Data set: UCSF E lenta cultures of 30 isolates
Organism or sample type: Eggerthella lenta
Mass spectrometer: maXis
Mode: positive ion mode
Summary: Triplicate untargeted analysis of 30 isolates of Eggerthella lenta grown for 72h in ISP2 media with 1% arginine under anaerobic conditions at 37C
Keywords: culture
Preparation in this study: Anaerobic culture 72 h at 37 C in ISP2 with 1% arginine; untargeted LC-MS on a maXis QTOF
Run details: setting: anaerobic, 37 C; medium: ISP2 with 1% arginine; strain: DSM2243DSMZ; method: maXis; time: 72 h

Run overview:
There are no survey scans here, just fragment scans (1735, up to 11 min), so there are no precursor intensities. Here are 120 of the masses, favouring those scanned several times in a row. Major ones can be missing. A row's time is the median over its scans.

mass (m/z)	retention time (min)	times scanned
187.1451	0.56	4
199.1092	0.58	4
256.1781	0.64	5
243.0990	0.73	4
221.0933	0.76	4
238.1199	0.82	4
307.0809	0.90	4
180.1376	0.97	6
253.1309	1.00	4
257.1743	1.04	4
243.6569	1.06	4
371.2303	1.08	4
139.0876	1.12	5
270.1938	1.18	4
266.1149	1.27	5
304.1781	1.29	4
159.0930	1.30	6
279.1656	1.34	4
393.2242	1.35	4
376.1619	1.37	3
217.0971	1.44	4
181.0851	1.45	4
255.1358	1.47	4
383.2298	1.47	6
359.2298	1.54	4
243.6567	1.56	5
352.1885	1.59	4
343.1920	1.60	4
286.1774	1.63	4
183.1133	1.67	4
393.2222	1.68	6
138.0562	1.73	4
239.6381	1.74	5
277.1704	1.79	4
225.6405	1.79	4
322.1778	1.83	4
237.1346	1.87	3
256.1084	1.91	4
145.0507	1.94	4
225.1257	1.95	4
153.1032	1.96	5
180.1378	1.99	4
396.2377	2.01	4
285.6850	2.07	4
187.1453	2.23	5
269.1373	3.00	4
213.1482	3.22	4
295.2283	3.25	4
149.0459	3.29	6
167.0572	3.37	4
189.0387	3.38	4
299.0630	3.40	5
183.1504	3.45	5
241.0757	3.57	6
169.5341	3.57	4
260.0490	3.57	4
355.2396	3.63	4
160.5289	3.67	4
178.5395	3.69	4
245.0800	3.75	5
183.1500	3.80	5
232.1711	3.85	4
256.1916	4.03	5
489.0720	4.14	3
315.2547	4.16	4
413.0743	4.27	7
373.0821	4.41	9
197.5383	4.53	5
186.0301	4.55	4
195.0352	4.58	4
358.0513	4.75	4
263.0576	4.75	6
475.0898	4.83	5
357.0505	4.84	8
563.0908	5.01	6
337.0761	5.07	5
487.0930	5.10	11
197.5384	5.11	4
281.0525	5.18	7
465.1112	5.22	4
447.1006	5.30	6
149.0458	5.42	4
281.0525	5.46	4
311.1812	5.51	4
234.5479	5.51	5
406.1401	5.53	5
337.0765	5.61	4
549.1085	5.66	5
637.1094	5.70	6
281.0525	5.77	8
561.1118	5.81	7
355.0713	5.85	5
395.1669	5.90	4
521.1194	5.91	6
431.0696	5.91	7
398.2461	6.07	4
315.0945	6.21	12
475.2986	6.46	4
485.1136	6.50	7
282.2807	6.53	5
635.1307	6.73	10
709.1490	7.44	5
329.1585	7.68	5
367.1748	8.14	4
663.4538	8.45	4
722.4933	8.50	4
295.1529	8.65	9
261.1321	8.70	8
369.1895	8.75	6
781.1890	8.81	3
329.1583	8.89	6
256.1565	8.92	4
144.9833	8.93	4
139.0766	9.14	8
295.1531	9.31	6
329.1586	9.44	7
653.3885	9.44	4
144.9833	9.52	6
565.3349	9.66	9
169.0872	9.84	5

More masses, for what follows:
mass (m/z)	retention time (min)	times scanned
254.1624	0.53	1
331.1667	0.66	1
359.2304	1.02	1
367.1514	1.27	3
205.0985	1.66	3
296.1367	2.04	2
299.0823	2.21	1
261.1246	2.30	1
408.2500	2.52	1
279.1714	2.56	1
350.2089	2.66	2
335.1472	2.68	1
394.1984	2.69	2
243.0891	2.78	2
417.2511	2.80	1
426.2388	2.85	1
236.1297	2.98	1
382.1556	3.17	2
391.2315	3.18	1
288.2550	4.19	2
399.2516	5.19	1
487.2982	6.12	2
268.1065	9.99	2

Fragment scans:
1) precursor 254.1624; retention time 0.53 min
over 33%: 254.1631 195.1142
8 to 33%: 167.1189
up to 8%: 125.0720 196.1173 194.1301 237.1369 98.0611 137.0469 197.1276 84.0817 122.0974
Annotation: [M+H]+ of C11H19N5O2; a weak lead is Verpacamide A, NC(N)=NCCCC1NC(=O)C2CCCN2C1=O or something close to it. Likely class: Carboxylic acids and derivatives.
Assigned peaks: 98.0611: C5H8NO+; 125.0720: C6H9N2O+; 167.1189: C9H15N2O+; 194.1301: C10H16N3O+; 195.1142: C10H15N2O2+; 254.1631: precursor

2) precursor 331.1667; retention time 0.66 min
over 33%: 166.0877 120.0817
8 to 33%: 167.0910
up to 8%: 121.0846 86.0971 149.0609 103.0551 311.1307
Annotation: Phenylalanine, C9H11NO2, [2M+H]+, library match (level 2). SMILES NC(Cc1ccccc1)C(=O)O. (Organic acids and derivatives > Carboxylic acids and derivatives).
Assigned peaks: 103.0551: C8H7+; 120.0817: C8H10N+ phenylalanine immonium; 149.0609: C9H9O2+ from *C(Cc1ccccc1)C(=O)O

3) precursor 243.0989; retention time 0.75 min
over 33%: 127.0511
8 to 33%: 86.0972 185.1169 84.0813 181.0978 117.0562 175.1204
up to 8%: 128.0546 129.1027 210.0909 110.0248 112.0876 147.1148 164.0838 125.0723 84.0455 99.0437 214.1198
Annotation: [M+H]+ of C10H14N2O5; probably Thymidine, Cc1cn(C2CC(O)C(CO)O2)c(=O)[nH]c1=O or a near isomer.
Structure candidates for C10H14N2O5 [M+H]+, most likely first: 0.37 Thymidine, Cc1cn(C2CC(O)C(CO)O2)c(=O)[nH]c1=O; 0.63 something else
Assigned peaks: 84.0813: C5H10N+; 86.0972: C5H12N+; 110.0248: C5H4NO2+; 127.0511: C5H7N2O2+; 129.1027: C6H13N2O+; 181.0978: C9H13N2O2+

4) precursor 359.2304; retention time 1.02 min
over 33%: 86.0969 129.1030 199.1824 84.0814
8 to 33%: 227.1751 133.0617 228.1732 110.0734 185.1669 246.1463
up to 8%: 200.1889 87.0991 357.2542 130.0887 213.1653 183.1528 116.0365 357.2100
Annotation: [M+H]+ of C16H30N4O5; a weak lead is Ile-Leu-Asn, CCC(C)C(N)C(=O)NC(CC(C)C)C(=O)NC(CC(N)=O)C(=O)O or something close to it. Likely class: Polypeptides.
Structure candidates for C16H30N4O5 [M+H]+, most likely first: 0.05 Ile-Leu-Asn, CCC(C)C(N)C(=O)NC(CC(C)C)C(=O)NC(CC(N)=O)C(=O)O; 0.04 Leu-Ile-Asn, CCC(C)C(NC(=O)C(N)CC(C)C)C(=O)NC(CC(N)=O)C(=O)O; 0.04 Leu-Leu-Asn, CC(C)CC(N)C(=O)NC(CC(C)C)C(=O)NC(CC(N)=O)C(=O)O; 0.03 Ile-Ile-Asn, CCC(C)C(N)C(=O)NC(C(=O)NC(CC(N)=O)C(=O)O)C(C)CC; 0.84 something else
Assigned peaks: 84.0814: C5H10N+; 86.0969: C5H12N+; 129.1030: C6H13N2O+; 133.0617: C4H9N2O3+; 227.1751: C12H23N2O2+; 246.1463: C10H20N3O4+

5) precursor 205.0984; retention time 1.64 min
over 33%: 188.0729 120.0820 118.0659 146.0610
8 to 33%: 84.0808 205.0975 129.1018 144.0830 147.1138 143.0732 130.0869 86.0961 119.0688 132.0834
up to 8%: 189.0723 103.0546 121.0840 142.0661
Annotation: Likely Tryptophan, NC(Cc1c[nH]c2ccccc12)C(=O)O (C11H12N2O2, [M+H]+). Likely class: Indoles and derivatives.
Structure candidates for C11H12N2O2 [M+H]+, most likely first: 0.86 Tryptophan, NC(Cc1c[nH]c2ccccc12)C(=O)O; 0.14 something else
Assigned peaks: 84.0808: C5H10N+; 103.0546: C8H7+; 118.0659: C8H8N+ from *c1c[nH]c2ccccc12; 120.0820: C8H10N+; 142.0661: C10H8N+; 143.0732: C10H9N+•; 146.0610: C9H8NO+; 205.0975: precursor

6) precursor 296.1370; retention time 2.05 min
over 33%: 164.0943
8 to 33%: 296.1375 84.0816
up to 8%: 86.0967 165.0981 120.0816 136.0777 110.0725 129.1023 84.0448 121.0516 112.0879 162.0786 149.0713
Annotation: Tentatively N6,N6-Dimethyladenosine, CN(C)c1ncnc2c1ncn2C1OC(CO)C(O)C1O (C12H17N5O4, [M+H]+). Likely class: Purine nucleosides.
Structure candidates for C12H17N5O4 [M+H]+, most likely first: 0.64 N6,N6-Dimethyladenosine, CN(C)c1ncnc2c1ncn2C1OC(CO)C(O)C1O; 0.36 something else
Assigned peaks: 84.0816: C5H10N+; 86.0967: C5H12N+; 120.0816: C8H10N+; 129.1023: C6H13N2O+; 164.0943: C7H10N5+; 296.1375: precursor

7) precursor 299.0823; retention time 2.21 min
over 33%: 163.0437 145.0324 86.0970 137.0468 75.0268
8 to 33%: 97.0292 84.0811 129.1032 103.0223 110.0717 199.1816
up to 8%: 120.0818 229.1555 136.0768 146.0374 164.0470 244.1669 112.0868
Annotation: Likely 5'-Methylthioinosine, CSCC1OC(n2cnc3c(=O)[nH]cnc32)C(O)C1O (C11H14N4O4S, [M+H]+).
Structure candidates for C11H14N4O4S [M+H]+, most likely first: 0.75 5'-Methylthioinosine, CSCC1OC(n2cnc3c(=O)[nH]cnc32)C(O)C1O; 0.25 something else
Assigned peaks: 75.0268: C3H7S+; 84.0811: C5H10N+; 86.0970: C5H12N+; 97.0292: C5H5O2+; 103.0223: C4H7OS+; 110.0717: C5H8N3+; 112.0868: C5H10N3+; 120.0818: C8H10N+; 136.0768: C8H10NO+; 137.0468: C5H5N4O+ from *n1cnc2c(=O)[nH]cnc21; 145.0324: C6H9O2S+; 163.0437: C6H11O3S+ from *C1OC(CSC)C(O)C1O

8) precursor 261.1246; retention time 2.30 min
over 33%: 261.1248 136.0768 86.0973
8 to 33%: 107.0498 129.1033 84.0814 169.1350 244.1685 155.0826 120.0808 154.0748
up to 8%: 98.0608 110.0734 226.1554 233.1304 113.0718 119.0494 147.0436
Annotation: [M+H]+ of C14H16N2O3; a weak lead is cyclo(tyrosyl-prolyl), O=C1NC(Cc2ccc(O)cc2)C(=O)N2CCCC12 or something close to it.
Assigned peaks: 84.0814: C5H10N+; 86.0973: C5H12N+; 98.0608: C5H8NO+; 107.0498: C7H7O+; 113.0718: C5H9N2O+; 119.0494: C8H7O+; 120.0808: C8H10N+; 129.1033: C6H13N2O+; 136.0768: C8H10NO+; 147.0436: C9H7O2+; 154.0748: C7H10N2O2+•; 155.0826: C7H11N2O2+; 261.1248: precursor

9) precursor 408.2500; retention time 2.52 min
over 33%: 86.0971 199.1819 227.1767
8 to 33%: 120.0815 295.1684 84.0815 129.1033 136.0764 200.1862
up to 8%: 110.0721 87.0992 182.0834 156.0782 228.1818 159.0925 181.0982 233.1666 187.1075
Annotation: [M+H]+ of C21H33N3O5; probably Leu-Leu-Tyr, CC(C)CC(N)C(=O)NC(CC(C)C)C(=O)NC(Cc1ccc(O)cc1)C(=O)O or a near isomer.
Structure candidates for C21H33N3O5 [M+H]+, most likely first: 0.07 Leu-Leu-Tyr, CC(C)CC(N)C(=O)NC(CC(C)C)C(=O)NC(Cc1ccc(O)cc1)C(=O)O; 0.05 Leu-Ile-Tyr, CCC(C)C(NC(=O)C(N)CC(C)C)C(=O)NC(Cc1ccc(O)cc1)C(=O)O; 0.03 Ile-Leu-Tyr, CCC(C)C(N)C(=O)NC(CC(C)C)C(=O)NC(Cc1ccc(O)cc1)C(=O)O; 0.85 something else
Assigned peaks: 84.0815: C5H10N+; 86.0971: C5H12N+; 110.0721: C5H8N3+; 120.0815: C8H10N+; 129.1033: C6H13N2O+; 136.0764: C8H10NO+; 199.1819: C11H23N2O+; 227.1767: C12H23N2O2+

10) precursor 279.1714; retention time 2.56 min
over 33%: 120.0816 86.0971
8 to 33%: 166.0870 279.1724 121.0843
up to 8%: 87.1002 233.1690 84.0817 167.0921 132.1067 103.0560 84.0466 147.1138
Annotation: Level 3: C15H22N2O3 | [M+H]+ | H-Leu-Phe-OH or isomer | CC(C)CC(N)C(=O)NC(Cc1ccccc1)C(=O)O Could also be H-Phe-Leu-OH (CC(C)CC(NC(=O)C(N)Cc1ccccc1)C(=O)O).
Assigned peaks: 84.0817: C5H10N+; 86.0971: C5H12N+; 120.0816: C8H10N+; 166.0870: C9H12NO2+; 279.1724: precursor

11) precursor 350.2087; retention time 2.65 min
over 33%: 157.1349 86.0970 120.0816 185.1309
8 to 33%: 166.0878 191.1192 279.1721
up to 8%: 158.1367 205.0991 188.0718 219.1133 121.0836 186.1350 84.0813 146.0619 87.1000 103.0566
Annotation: [M+H]+ of C18H27N3O4; a weak lead is Ala-Leu-Phe, CC(C)CC(NC(=O)C(C)N)C(=O)NC(Cc1ccccc1)C(=O)O or something close to it. Likely class: Polypeptides.
Structure candidates for C18H27N3O4 [M+H]+, most likely first: 0.40 Ala-Leu-Phe, CC(C)CC(NC(=O)C(C)N)C(=O)NC(Cc1ccccc1)C(=O)O; 0.04 Ala-Ile-Phe, CCC(C)C(NC(=O)C(C)N)C(=O)NC(Cc1ccccc1)C(=O)O; 0.03 Ala-Phe-Leu, CC(C)CC(NC(=O)C(Cc1ccccc1)NC(=O)C(C)N)C(=O)O; 0.53 something else
Assigned peaks: 86.0970: C5H12N+; 120.0816: C8H10N+; 157.1349: C8H17N2O+; 188.0718: C11H10NO2+; 191.1192: C11H15N2O+; 219.1133: C12H15N2O2+; 279.1721: C15H23N2O3+

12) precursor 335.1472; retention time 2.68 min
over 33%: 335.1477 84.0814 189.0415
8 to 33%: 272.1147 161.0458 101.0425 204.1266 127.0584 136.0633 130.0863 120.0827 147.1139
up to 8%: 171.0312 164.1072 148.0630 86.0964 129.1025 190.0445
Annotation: Tentatively Lipoyllysine, NC(CCCCNC(=O)CCCCC1CCSS1)C(=O)O (C14H26N2O3S2, [M+H]+). Likely class: Dithiolanes.
Structure candidates for C14H26N2O3S2 [M+H]+, most likely first: 0.57 Lipoyllysine, NC(CCCCNC(=O)CCCCC1CCSS1)C(=O)O; 0.43 something else
Assigned peaks: 84.0814: C5H10N+; 86.0964: C5H12N+; 101.0425: C5H9S+; 127.0584: C7H11S+; 129.1025: C6H13N2O+; 130.0863: C6H12NO2+; 136.0633: C7H8N2O+•; 147.1139: C6H15N2O2+; 161.0458: C7H13S2+; 164.1072: C10H14NO+; 189.0415: C8H13OS2+; 204.1266: C12H16N2O+•; 272.1147: C13H22NOS2+; 335.1477: precursor

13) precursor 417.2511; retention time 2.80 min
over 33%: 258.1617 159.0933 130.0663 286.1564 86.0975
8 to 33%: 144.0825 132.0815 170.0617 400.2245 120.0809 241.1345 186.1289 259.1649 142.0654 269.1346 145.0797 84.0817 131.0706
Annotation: [M+H]+ of C22H32N4O4; a weak lead is CCC(C)C(NC(=O)C(NC(=O)C(N)Cc1c[nH]c2ccccc12)C(C)C)C(=O)O or something close to it.
Structure candidates for C22H32N4O4 [M+H]+, most likely first: 0.37 CCC(C)C(NC(=O)C(NC(=O)C(N)Cc1c[nH]c2ccccc12)C(C)C)C(=O)O; 0.17 CC(C)CC(NC(=O)C(NC(=O)C(N)Cc1c[nH]c2ccccc12)C(C)C)C(=O)O; 0.46 something else
Assigned peaks: 84.0817: C5H10N+; 86.0975: C5H12N+; 120.0809: C8H10N+; 130.0663: C9H8N+; 132.0815: C9H10N+; 142.0654: C10H8N+; 186.1289: C13H16N+; 241.1345: C15H17N2O+; 286.1564: C16H20N3O2+; 400.2245: C22H30N3O4+

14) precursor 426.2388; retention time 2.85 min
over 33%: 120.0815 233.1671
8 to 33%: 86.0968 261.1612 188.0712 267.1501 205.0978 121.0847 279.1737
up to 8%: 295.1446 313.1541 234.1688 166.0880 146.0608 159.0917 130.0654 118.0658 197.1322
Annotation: [M+H]+ of C24H31N3O4; a weak lead is Leu-Phe-Phe, CC(C)CC(N)C(=O)NC(Cc1ccccc1)C(=O)NC(Cc1ccccc1)C(=O)O or something close to it. Likely class: Polypeptides.
Structure candidates for C24H31N3O4 [M+H]+, most likely first: 0.16 Leu-Phe-Phe, CC(C)CC(N)C(=O)NC(Cc1ccccc1)C(=O)NC(Cc1ccccc1)C(=O)O; 0.06 Phe-Leu-Phe, CC(C)CC(NC(=O)C(N)Cc1ccccc1)C(=O)NC(Cc1ccccc1)C(=O)O; 0.03 Ile-Phe-Phe, CCC(C)C(N)C(=O)NC(Cc1ccccc1)C(=O)NC(Cc1ccccc1)C(=O)O; 0.75 something else
Assigned peaks: 86.0968: C5H12N+; 118.0658: C8H8N+; 120.0815: C8H10N+; 130.0654: C9H8N+; 146.0608: C9H8NO+; 159.0917: C10H11N2+; 188.0712: C11H10NO2+; 197.1322: C15H17+; 205.0978: C11H13N2O2+; 261.1612: C15H21N2O2+; 267.1501: C17H19N2O+; 295.1446: C18H19N2O2+; 313.1541: C18H21N2O3+

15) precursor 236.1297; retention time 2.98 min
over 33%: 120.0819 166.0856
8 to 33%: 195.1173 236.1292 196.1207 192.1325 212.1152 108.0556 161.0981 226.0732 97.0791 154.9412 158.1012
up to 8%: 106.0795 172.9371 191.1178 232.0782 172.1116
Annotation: [M+H]+ of C13H17NO3; probably Phe-C4:0, CCCC(=O)NC(Cc1ccccc1)C(=O)O or a near isomer. Likely class: Carboxylic acids and derivatives. This scan alone may not settle the call.
Structure candidates for C13H17NO3 [M+H]+, most likely first: 0.48 Phe-C4:0, CCCC(=O)NC(Cc1ccccc1)C(=O)O; 0.16 2-(2-methylpropanoylamino)-3-phenylpropanoic acid, CC(C)C(=O)NC(Cc1ccccc1)C(=O)O; 0.36 something else
Assigned peaks: 120.0819: C8H10N+; 166.0856: C9H12NO2+; 172.1116: C12H14N+; 236.1292: precursor

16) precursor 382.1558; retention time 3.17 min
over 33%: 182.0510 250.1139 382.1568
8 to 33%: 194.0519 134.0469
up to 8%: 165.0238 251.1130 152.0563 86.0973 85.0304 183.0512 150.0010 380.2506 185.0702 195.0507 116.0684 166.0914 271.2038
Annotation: Likely CSc1nc(NCC=C(C)C)c2ncn(C3OC(CO)C(O)C3O)c2n1 (C16H23N5O4S, [M+H]+).
Structure candidates for C16H23N5O4S [M+H]+, most likely first: 0.75 CSc1nc(NCC=C(C)C)c2ncn(C3OC(CO)C(O)C3O)c2n1; 0.25 something else
Assigned peaks: 86.0973: C5H12N+ from *NCC=C(C)C; 134.0469: C5H4N5+; 150.0010: C7H4NOS+; 152.0563: C5H6N5O+; 165.0238: C6H5N4S+; 182.0510: C8H10N2OS+•; 183.0512: C6H7N4O3+; 194.0519: C9H10N2OS+•; 251.1130: C11H15N4O3+; 382.1568: precursor

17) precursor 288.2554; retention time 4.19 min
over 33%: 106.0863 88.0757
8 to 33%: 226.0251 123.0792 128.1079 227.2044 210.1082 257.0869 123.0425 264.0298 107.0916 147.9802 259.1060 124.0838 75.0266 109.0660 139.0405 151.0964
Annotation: [M+H]+ of C16H33NO3; a weak lead is Lauryl diethanolamide, CCCCCCCCCCCC(=O)N(CCO)CCO or something close to it.

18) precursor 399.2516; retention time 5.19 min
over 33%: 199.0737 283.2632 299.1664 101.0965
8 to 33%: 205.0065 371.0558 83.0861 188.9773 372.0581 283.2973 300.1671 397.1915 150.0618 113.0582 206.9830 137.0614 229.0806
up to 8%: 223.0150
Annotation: Tentatively Tri(butoxyethyl)phosphate, CCCCOCCOP(=O)(OCCOCCCC)OCCOCCCC (C18H39O7P, [M+H]+).

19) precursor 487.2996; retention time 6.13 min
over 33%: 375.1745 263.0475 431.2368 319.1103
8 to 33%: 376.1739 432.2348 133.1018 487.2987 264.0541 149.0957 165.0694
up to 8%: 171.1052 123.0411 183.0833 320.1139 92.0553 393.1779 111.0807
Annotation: Tentatively CC(C)(C)c1cc2c(c(C(C)(C)C)c1)OP(=O)(O)Oc1c(cc(C(C)(C)C)cc1C(C)(C)C)C2 (C29H43O4P, [M+H]+). Likely class: Organic phosphoric acids and derivatives.
Structure candidates for C29H43O4P [M+H]+, most likely first: 0.54 CC(C)(C)c1cc2c(c(C(C)(C)C)c1)OP(=O)(O)Oc1c(cc(C(C)(C)C)cc1C(C)(C)C)C2; 0.03 COP1(=O)Oc2c(cc(C(C)(C)C)cc2C(C)(C)C)-c2cc(C(C)(C)C)cc(C(C)(C)C)c2O1; 0.03 CC(C)(C)c1cc(C(C)(C)C)c2cc1Cc1cc(c(C(C)(C)C)cc1C(C)(C)C)OP(=O)(O)O2; 0.40 something else
Assigned peaks: 133.1018: C10H13+; 149.0957: C10H13O+; 165.0694: C13H9+; 263.0475: C13H12O4P+; 264.0541: C13H13O4P+•; 319.1103: C17H20O4P+; 375.1745: C21H28O4P+; 431.2368: C25H36O4P+; 487.2987: precursor

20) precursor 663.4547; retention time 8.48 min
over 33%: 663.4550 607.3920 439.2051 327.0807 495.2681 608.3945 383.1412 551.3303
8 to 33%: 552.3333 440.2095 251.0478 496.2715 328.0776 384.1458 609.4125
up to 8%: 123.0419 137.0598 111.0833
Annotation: [M+H]+ of C42H63O4P. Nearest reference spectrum Tris(2,4-di-tert-butylphenyl)phosphate, CC(C)(C)c1ccc(OP(=O)(Oc2ccc(C(C)(C)C)cc2C(C)(C)C)Oc2ccc(C(C)(C)C)cc2C(C)(C)C)c(C(C)(C)C)c1; the fit is partial, so an isomer is as likely. Compound class: Organic phosphoric acids and derivatives.
Assigned peaks: 383.1412: C22H24O4P+; 439.2051: C26H32O4P+; 495.2681: C30H40O4P+; 551.3303: C34H48O4P+; 607.3920: C38H56O4P+; 663.4550: precursor

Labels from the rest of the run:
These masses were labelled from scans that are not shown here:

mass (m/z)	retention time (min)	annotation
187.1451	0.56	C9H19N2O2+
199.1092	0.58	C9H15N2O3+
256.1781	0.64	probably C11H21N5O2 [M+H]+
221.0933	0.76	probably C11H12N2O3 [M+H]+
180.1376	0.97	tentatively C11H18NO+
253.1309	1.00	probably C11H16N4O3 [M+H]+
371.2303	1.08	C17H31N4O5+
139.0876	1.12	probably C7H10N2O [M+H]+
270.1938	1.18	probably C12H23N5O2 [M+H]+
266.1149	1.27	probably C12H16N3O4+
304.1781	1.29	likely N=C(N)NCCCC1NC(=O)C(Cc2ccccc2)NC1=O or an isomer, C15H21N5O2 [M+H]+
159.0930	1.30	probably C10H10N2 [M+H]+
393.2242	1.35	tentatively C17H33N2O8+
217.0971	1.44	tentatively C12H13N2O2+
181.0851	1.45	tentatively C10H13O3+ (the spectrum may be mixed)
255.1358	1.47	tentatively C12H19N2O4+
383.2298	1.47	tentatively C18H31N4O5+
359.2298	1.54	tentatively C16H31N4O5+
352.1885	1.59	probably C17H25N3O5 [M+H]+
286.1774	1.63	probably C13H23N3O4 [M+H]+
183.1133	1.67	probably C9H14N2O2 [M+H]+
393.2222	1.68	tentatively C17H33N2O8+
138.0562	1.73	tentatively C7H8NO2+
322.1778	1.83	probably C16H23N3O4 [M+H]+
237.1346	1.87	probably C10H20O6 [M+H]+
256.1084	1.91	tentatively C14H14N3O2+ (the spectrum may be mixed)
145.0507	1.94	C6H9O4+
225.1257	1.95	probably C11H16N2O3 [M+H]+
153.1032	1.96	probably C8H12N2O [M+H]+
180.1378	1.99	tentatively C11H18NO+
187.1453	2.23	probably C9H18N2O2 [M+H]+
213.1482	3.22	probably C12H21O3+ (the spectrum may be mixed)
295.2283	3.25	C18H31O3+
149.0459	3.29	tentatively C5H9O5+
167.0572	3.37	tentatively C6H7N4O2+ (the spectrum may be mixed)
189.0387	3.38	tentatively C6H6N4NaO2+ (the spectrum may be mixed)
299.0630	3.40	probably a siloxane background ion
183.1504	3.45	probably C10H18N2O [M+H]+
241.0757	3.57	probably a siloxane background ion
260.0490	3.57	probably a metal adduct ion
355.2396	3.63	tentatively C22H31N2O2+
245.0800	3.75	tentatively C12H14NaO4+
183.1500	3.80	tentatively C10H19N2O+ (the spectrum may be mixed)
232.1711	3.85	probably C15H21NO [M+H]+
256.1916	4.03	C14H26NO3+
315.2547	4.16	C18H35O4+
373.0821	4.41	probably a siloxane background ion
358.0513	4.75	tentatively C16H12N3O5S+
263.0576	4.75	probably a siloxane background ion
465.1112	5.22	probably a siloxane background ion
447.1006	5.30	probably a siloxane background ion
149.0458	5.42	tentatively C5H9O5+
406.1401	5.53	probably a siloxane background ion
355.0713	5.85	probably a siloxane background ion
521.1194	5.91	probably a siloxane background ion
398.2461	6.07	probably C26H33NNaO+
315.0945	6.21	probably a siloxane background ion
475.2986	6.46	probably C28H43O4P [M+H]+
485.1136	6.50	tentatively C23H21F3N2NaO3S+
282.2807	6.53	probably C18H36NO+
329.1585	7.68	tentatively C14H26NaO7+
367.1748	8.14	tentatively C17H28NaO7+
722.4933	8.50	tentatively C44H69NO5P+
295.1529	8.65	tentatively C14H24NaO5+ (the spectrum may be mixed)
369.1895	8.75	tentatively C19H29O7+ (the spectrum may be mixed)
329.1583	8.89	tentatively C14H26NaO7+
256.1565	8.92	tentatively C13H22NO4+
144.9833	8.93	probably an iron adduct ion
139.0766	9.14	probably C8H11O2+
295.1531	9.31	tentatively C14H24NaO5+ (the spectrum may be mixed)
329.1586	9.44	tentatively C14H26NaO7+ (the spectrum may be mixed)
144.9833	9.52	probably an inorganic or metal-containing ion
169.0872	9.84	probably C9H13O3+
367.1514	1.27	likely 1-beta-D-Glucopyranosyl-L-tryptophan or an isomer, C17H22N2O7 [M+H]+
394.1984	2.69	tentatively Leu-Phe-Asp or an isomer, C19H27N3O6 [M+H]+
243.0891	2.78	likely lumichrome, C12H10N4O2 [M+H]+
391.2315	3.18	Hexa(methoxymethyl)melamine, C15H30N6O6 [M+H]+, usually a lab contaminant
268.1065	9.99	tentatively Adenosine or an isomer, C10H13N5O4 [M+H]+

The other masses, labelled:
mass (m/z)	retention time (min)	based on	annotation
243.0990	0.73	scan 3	likely Thymidine or an isomer, C10H14N2O5 [M+H]+
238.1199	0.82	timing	probably [M+NH4]+ of the molecule that gives 221.0933 (C11H12N2O3)
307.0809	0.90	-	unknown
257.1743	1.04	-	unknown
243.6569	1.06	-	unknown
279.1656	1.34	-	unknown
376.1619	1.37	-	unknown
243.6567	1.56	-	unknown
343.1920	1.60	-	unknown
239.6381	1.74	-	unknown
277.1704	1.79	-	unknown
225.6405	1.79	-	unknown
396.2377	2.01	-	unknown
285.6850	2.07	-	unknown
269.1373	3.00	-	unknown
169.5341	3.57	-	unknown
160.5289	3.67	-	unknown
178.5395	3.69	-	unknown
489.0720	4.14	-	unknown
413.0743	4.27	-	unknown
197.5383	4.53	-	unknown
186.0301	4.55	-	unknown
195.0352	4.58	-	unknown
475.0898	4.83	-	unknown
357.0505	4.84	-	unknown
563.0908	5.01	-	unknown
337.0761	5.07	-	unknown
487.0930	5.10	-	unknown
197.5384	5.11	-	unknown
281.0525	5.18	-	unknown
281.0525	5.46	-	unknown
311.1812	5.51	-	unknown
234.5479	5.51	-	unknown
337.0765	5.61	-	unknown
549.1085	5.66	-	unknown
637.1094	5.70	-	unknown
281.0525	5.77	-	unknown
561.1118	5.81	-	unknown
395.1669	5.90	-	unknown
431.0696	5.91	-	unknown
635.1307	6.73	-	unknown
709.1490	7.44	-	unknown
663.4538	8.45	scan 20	tentatively Tris(2,4-di-tert-butylphenyl)phosphate or an isomer, C42H63O4P [M+H]+, usually a lab contaminant
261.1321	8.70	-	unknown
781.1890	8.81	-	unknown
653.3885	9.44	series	likely an ethoxylated polymer, in a series with steps of C2H4O
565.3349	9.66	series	likely an ethoxylated polymer, in a series with steps of C2H4O
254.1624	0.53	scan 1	tentatively Verpacamide A or an isomer, C11H19N5O2 [M+H]+
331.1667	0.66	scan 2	putatively Phenylalanine, C9H11NO2 [2M+H]+
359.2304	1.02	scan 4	tentatively Ile-Leu-Asn or an isomer, C16H30N4O5 [M+H]+
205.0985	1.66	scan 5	likely Tryptophan, C11H12N2O2 [M+H]+
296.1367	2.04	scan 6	tentatively N6,N6-Dimethyladenosine, C12H17N5O4 [M+H]+
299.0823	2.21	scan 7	likely 5'-Methylthioinosine, C11H14N4O4S [M+H]+
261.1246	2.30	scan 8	tentatively cyclo(tyrosyl-prolyl) or an isomer, C14H16N2O3 [M+H]+
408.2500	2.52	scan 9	likely Leu-Leu-Tyr or an isomer, C21H33N3O5 [M+H]+
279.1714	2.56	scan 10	tentatively H-Leu-Phe-OH or an isomer, C15H22N2O3 [M+H]+
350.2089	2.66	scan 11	tentatively Ala-Leu-Phe or an isomer, C18H27N3O4 [M+H]+
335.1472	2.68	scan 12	tentatively Lipoyllysine, C14H26N2O3S2 [M+H]+
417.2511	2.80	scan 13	tentatively CCC(C)C(NC(=O)C(NC(=O)C(N)Cc1c[nH]c2ccccc12)C(C)C)C(=O)O or an isomer, C22H32N4O4 [M+H]+
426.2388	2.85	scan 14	tentatively Leu-Phe-Phe or an isomer, C24H31N3O4 [M+H]+
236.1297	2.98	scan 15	likely Phe-C4:0 or an isomer, C13H17NO3 [M+H]+
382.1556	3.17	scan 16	likely CSc1nc(NCC=C(C)C)c2ncn(C3OC(CO)C(O)C3O)c2n1, C16H23N5O4S [M+H]+
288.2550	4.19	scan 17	tentatively Lauryl diethanolamide or an isomer, C16H33NO3 [M+H]+, usually a lab contaminant
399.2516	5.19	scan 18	tentatively Tri(butoxyethyl)phosphate, C18H39O7P [M+H]+, usually a lab contaminant
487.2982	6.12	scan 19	tentatively CC(C)(C)c1cc2c(c(C(C)(C)C)c1)OP(=O)(O)Oc1c(cc(C(C)(C)C)cc1C(C)(C)C)C2, C29H43O4P [M+H]+, usually a lab contaminant

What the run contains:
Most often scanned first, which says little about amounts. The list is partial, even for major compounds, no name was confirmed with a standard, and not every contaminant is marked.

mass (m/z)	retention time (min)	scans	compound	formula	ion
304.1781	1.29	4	likely N=C(N)NCCCC1NC(=O)C(Cc2ccccc2)NC1=O or an isomer	C15H21N5O2	[M+H]+
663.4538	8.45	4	tentatively Tris(2,4-di-tert-butylphenyl)phosphate or an isomer, usually a lab contaminant	C42H63O4P	[M+H]+
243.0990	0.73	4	likely Thymidine or an isomer	C10H14N2O5	[M+H]+
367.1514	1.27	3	likely 1-beta-D-Glucopyranosyl-L-tryptophan or an isomer	C17H22N2O7	[M+H]+
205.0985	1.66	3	likely Tryptophan	C11H12N2O2	[M+H]+
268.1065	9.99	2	tentatively Adenosine or an isomer	C10H13N5O4	[M+H]+
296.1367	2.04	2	tentatively N6,N6-Dimethyladenosine	C12H17N5O4	[M+H]+
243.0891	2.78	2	likely lumichrome	C12H10N4O2	[M+H]+
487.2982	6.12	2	tentatively CC(C)(C)c1cc2c(c(C(C)(C)C)c1)OP(=O)(O)Oc1c(cc(C(C)(C)C)cc1C(C)(C)C)C2, usually a lab contaminant	C29H43O4P	[M+H]+
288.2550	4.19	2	tentatively Lauryl diethanolamide or an isomer, usually a lab contaminant	C16H33NO3	[M+H]+
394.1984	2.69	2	tentatively Leu-Phe-Asp or an isomer	C19H27N3O6	[M+H]+
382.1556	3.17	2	likely CSc1nc(NCC=C(C)C)c2ncn(C3OC(CO)C(O)C3O)c2n1	C16H23N5O4S	[M+H]+
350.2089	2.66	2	tentatively Ala-Leu-Phe or an isomer	C18H27N3O4	[M+H]+
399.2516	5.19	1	tentatively Tri(butoxyethyl)phosphate, usually a lab contaminant	C18H39O7P	[M+H]+
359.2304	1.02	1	tentatively Ile-Leu-Asn or an isomer	C16H30N4O5	[M+H]+
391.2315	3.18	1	Hexa(methoxymethyl)melamine, usually a lab contaminant	C15H30N6O6	[M+H]+
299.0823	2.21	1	likely 5'-Methylthioinosine	C11H14N4O4S	[M+H]+
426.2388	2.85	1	tentatively Leu-Phe-Phe or an isomer	C24H31N3O4	[M+H]+
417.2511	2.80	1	tentatively CCC(C)C(NC(=O)C(NC(=O)C(N)Cc1c[nH]c2ccccc12)C(C)C)C(=O)O or an isomer	C22H32N4O4	[M+H]+
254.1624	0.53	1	tentatively Verpacamide A or an isomer	C11H19N5O2	[M+H]+
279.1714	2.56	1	tentatively H-Leu-Phe-OH or an isomer	C15H22N2O3	[M+H]+
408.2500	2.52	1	likely Leu-Leu-Tyr or an isomer	C21H33N3O5	[M+H]+
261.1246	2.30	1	tentatively cyclo(tyrosyl-prolyl) or an isomer	C14H16N2O3	[M+H]+
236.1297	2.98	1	likely Phe-C4:0 or an isomer	C13H17NO3	[M+H]+
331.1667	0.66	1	putatively Phenylalanine	C9H11NO2	[2M+H]+
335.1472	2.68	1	tentatively Lipoyllysine	C14H26N2O3S2	[M+H]+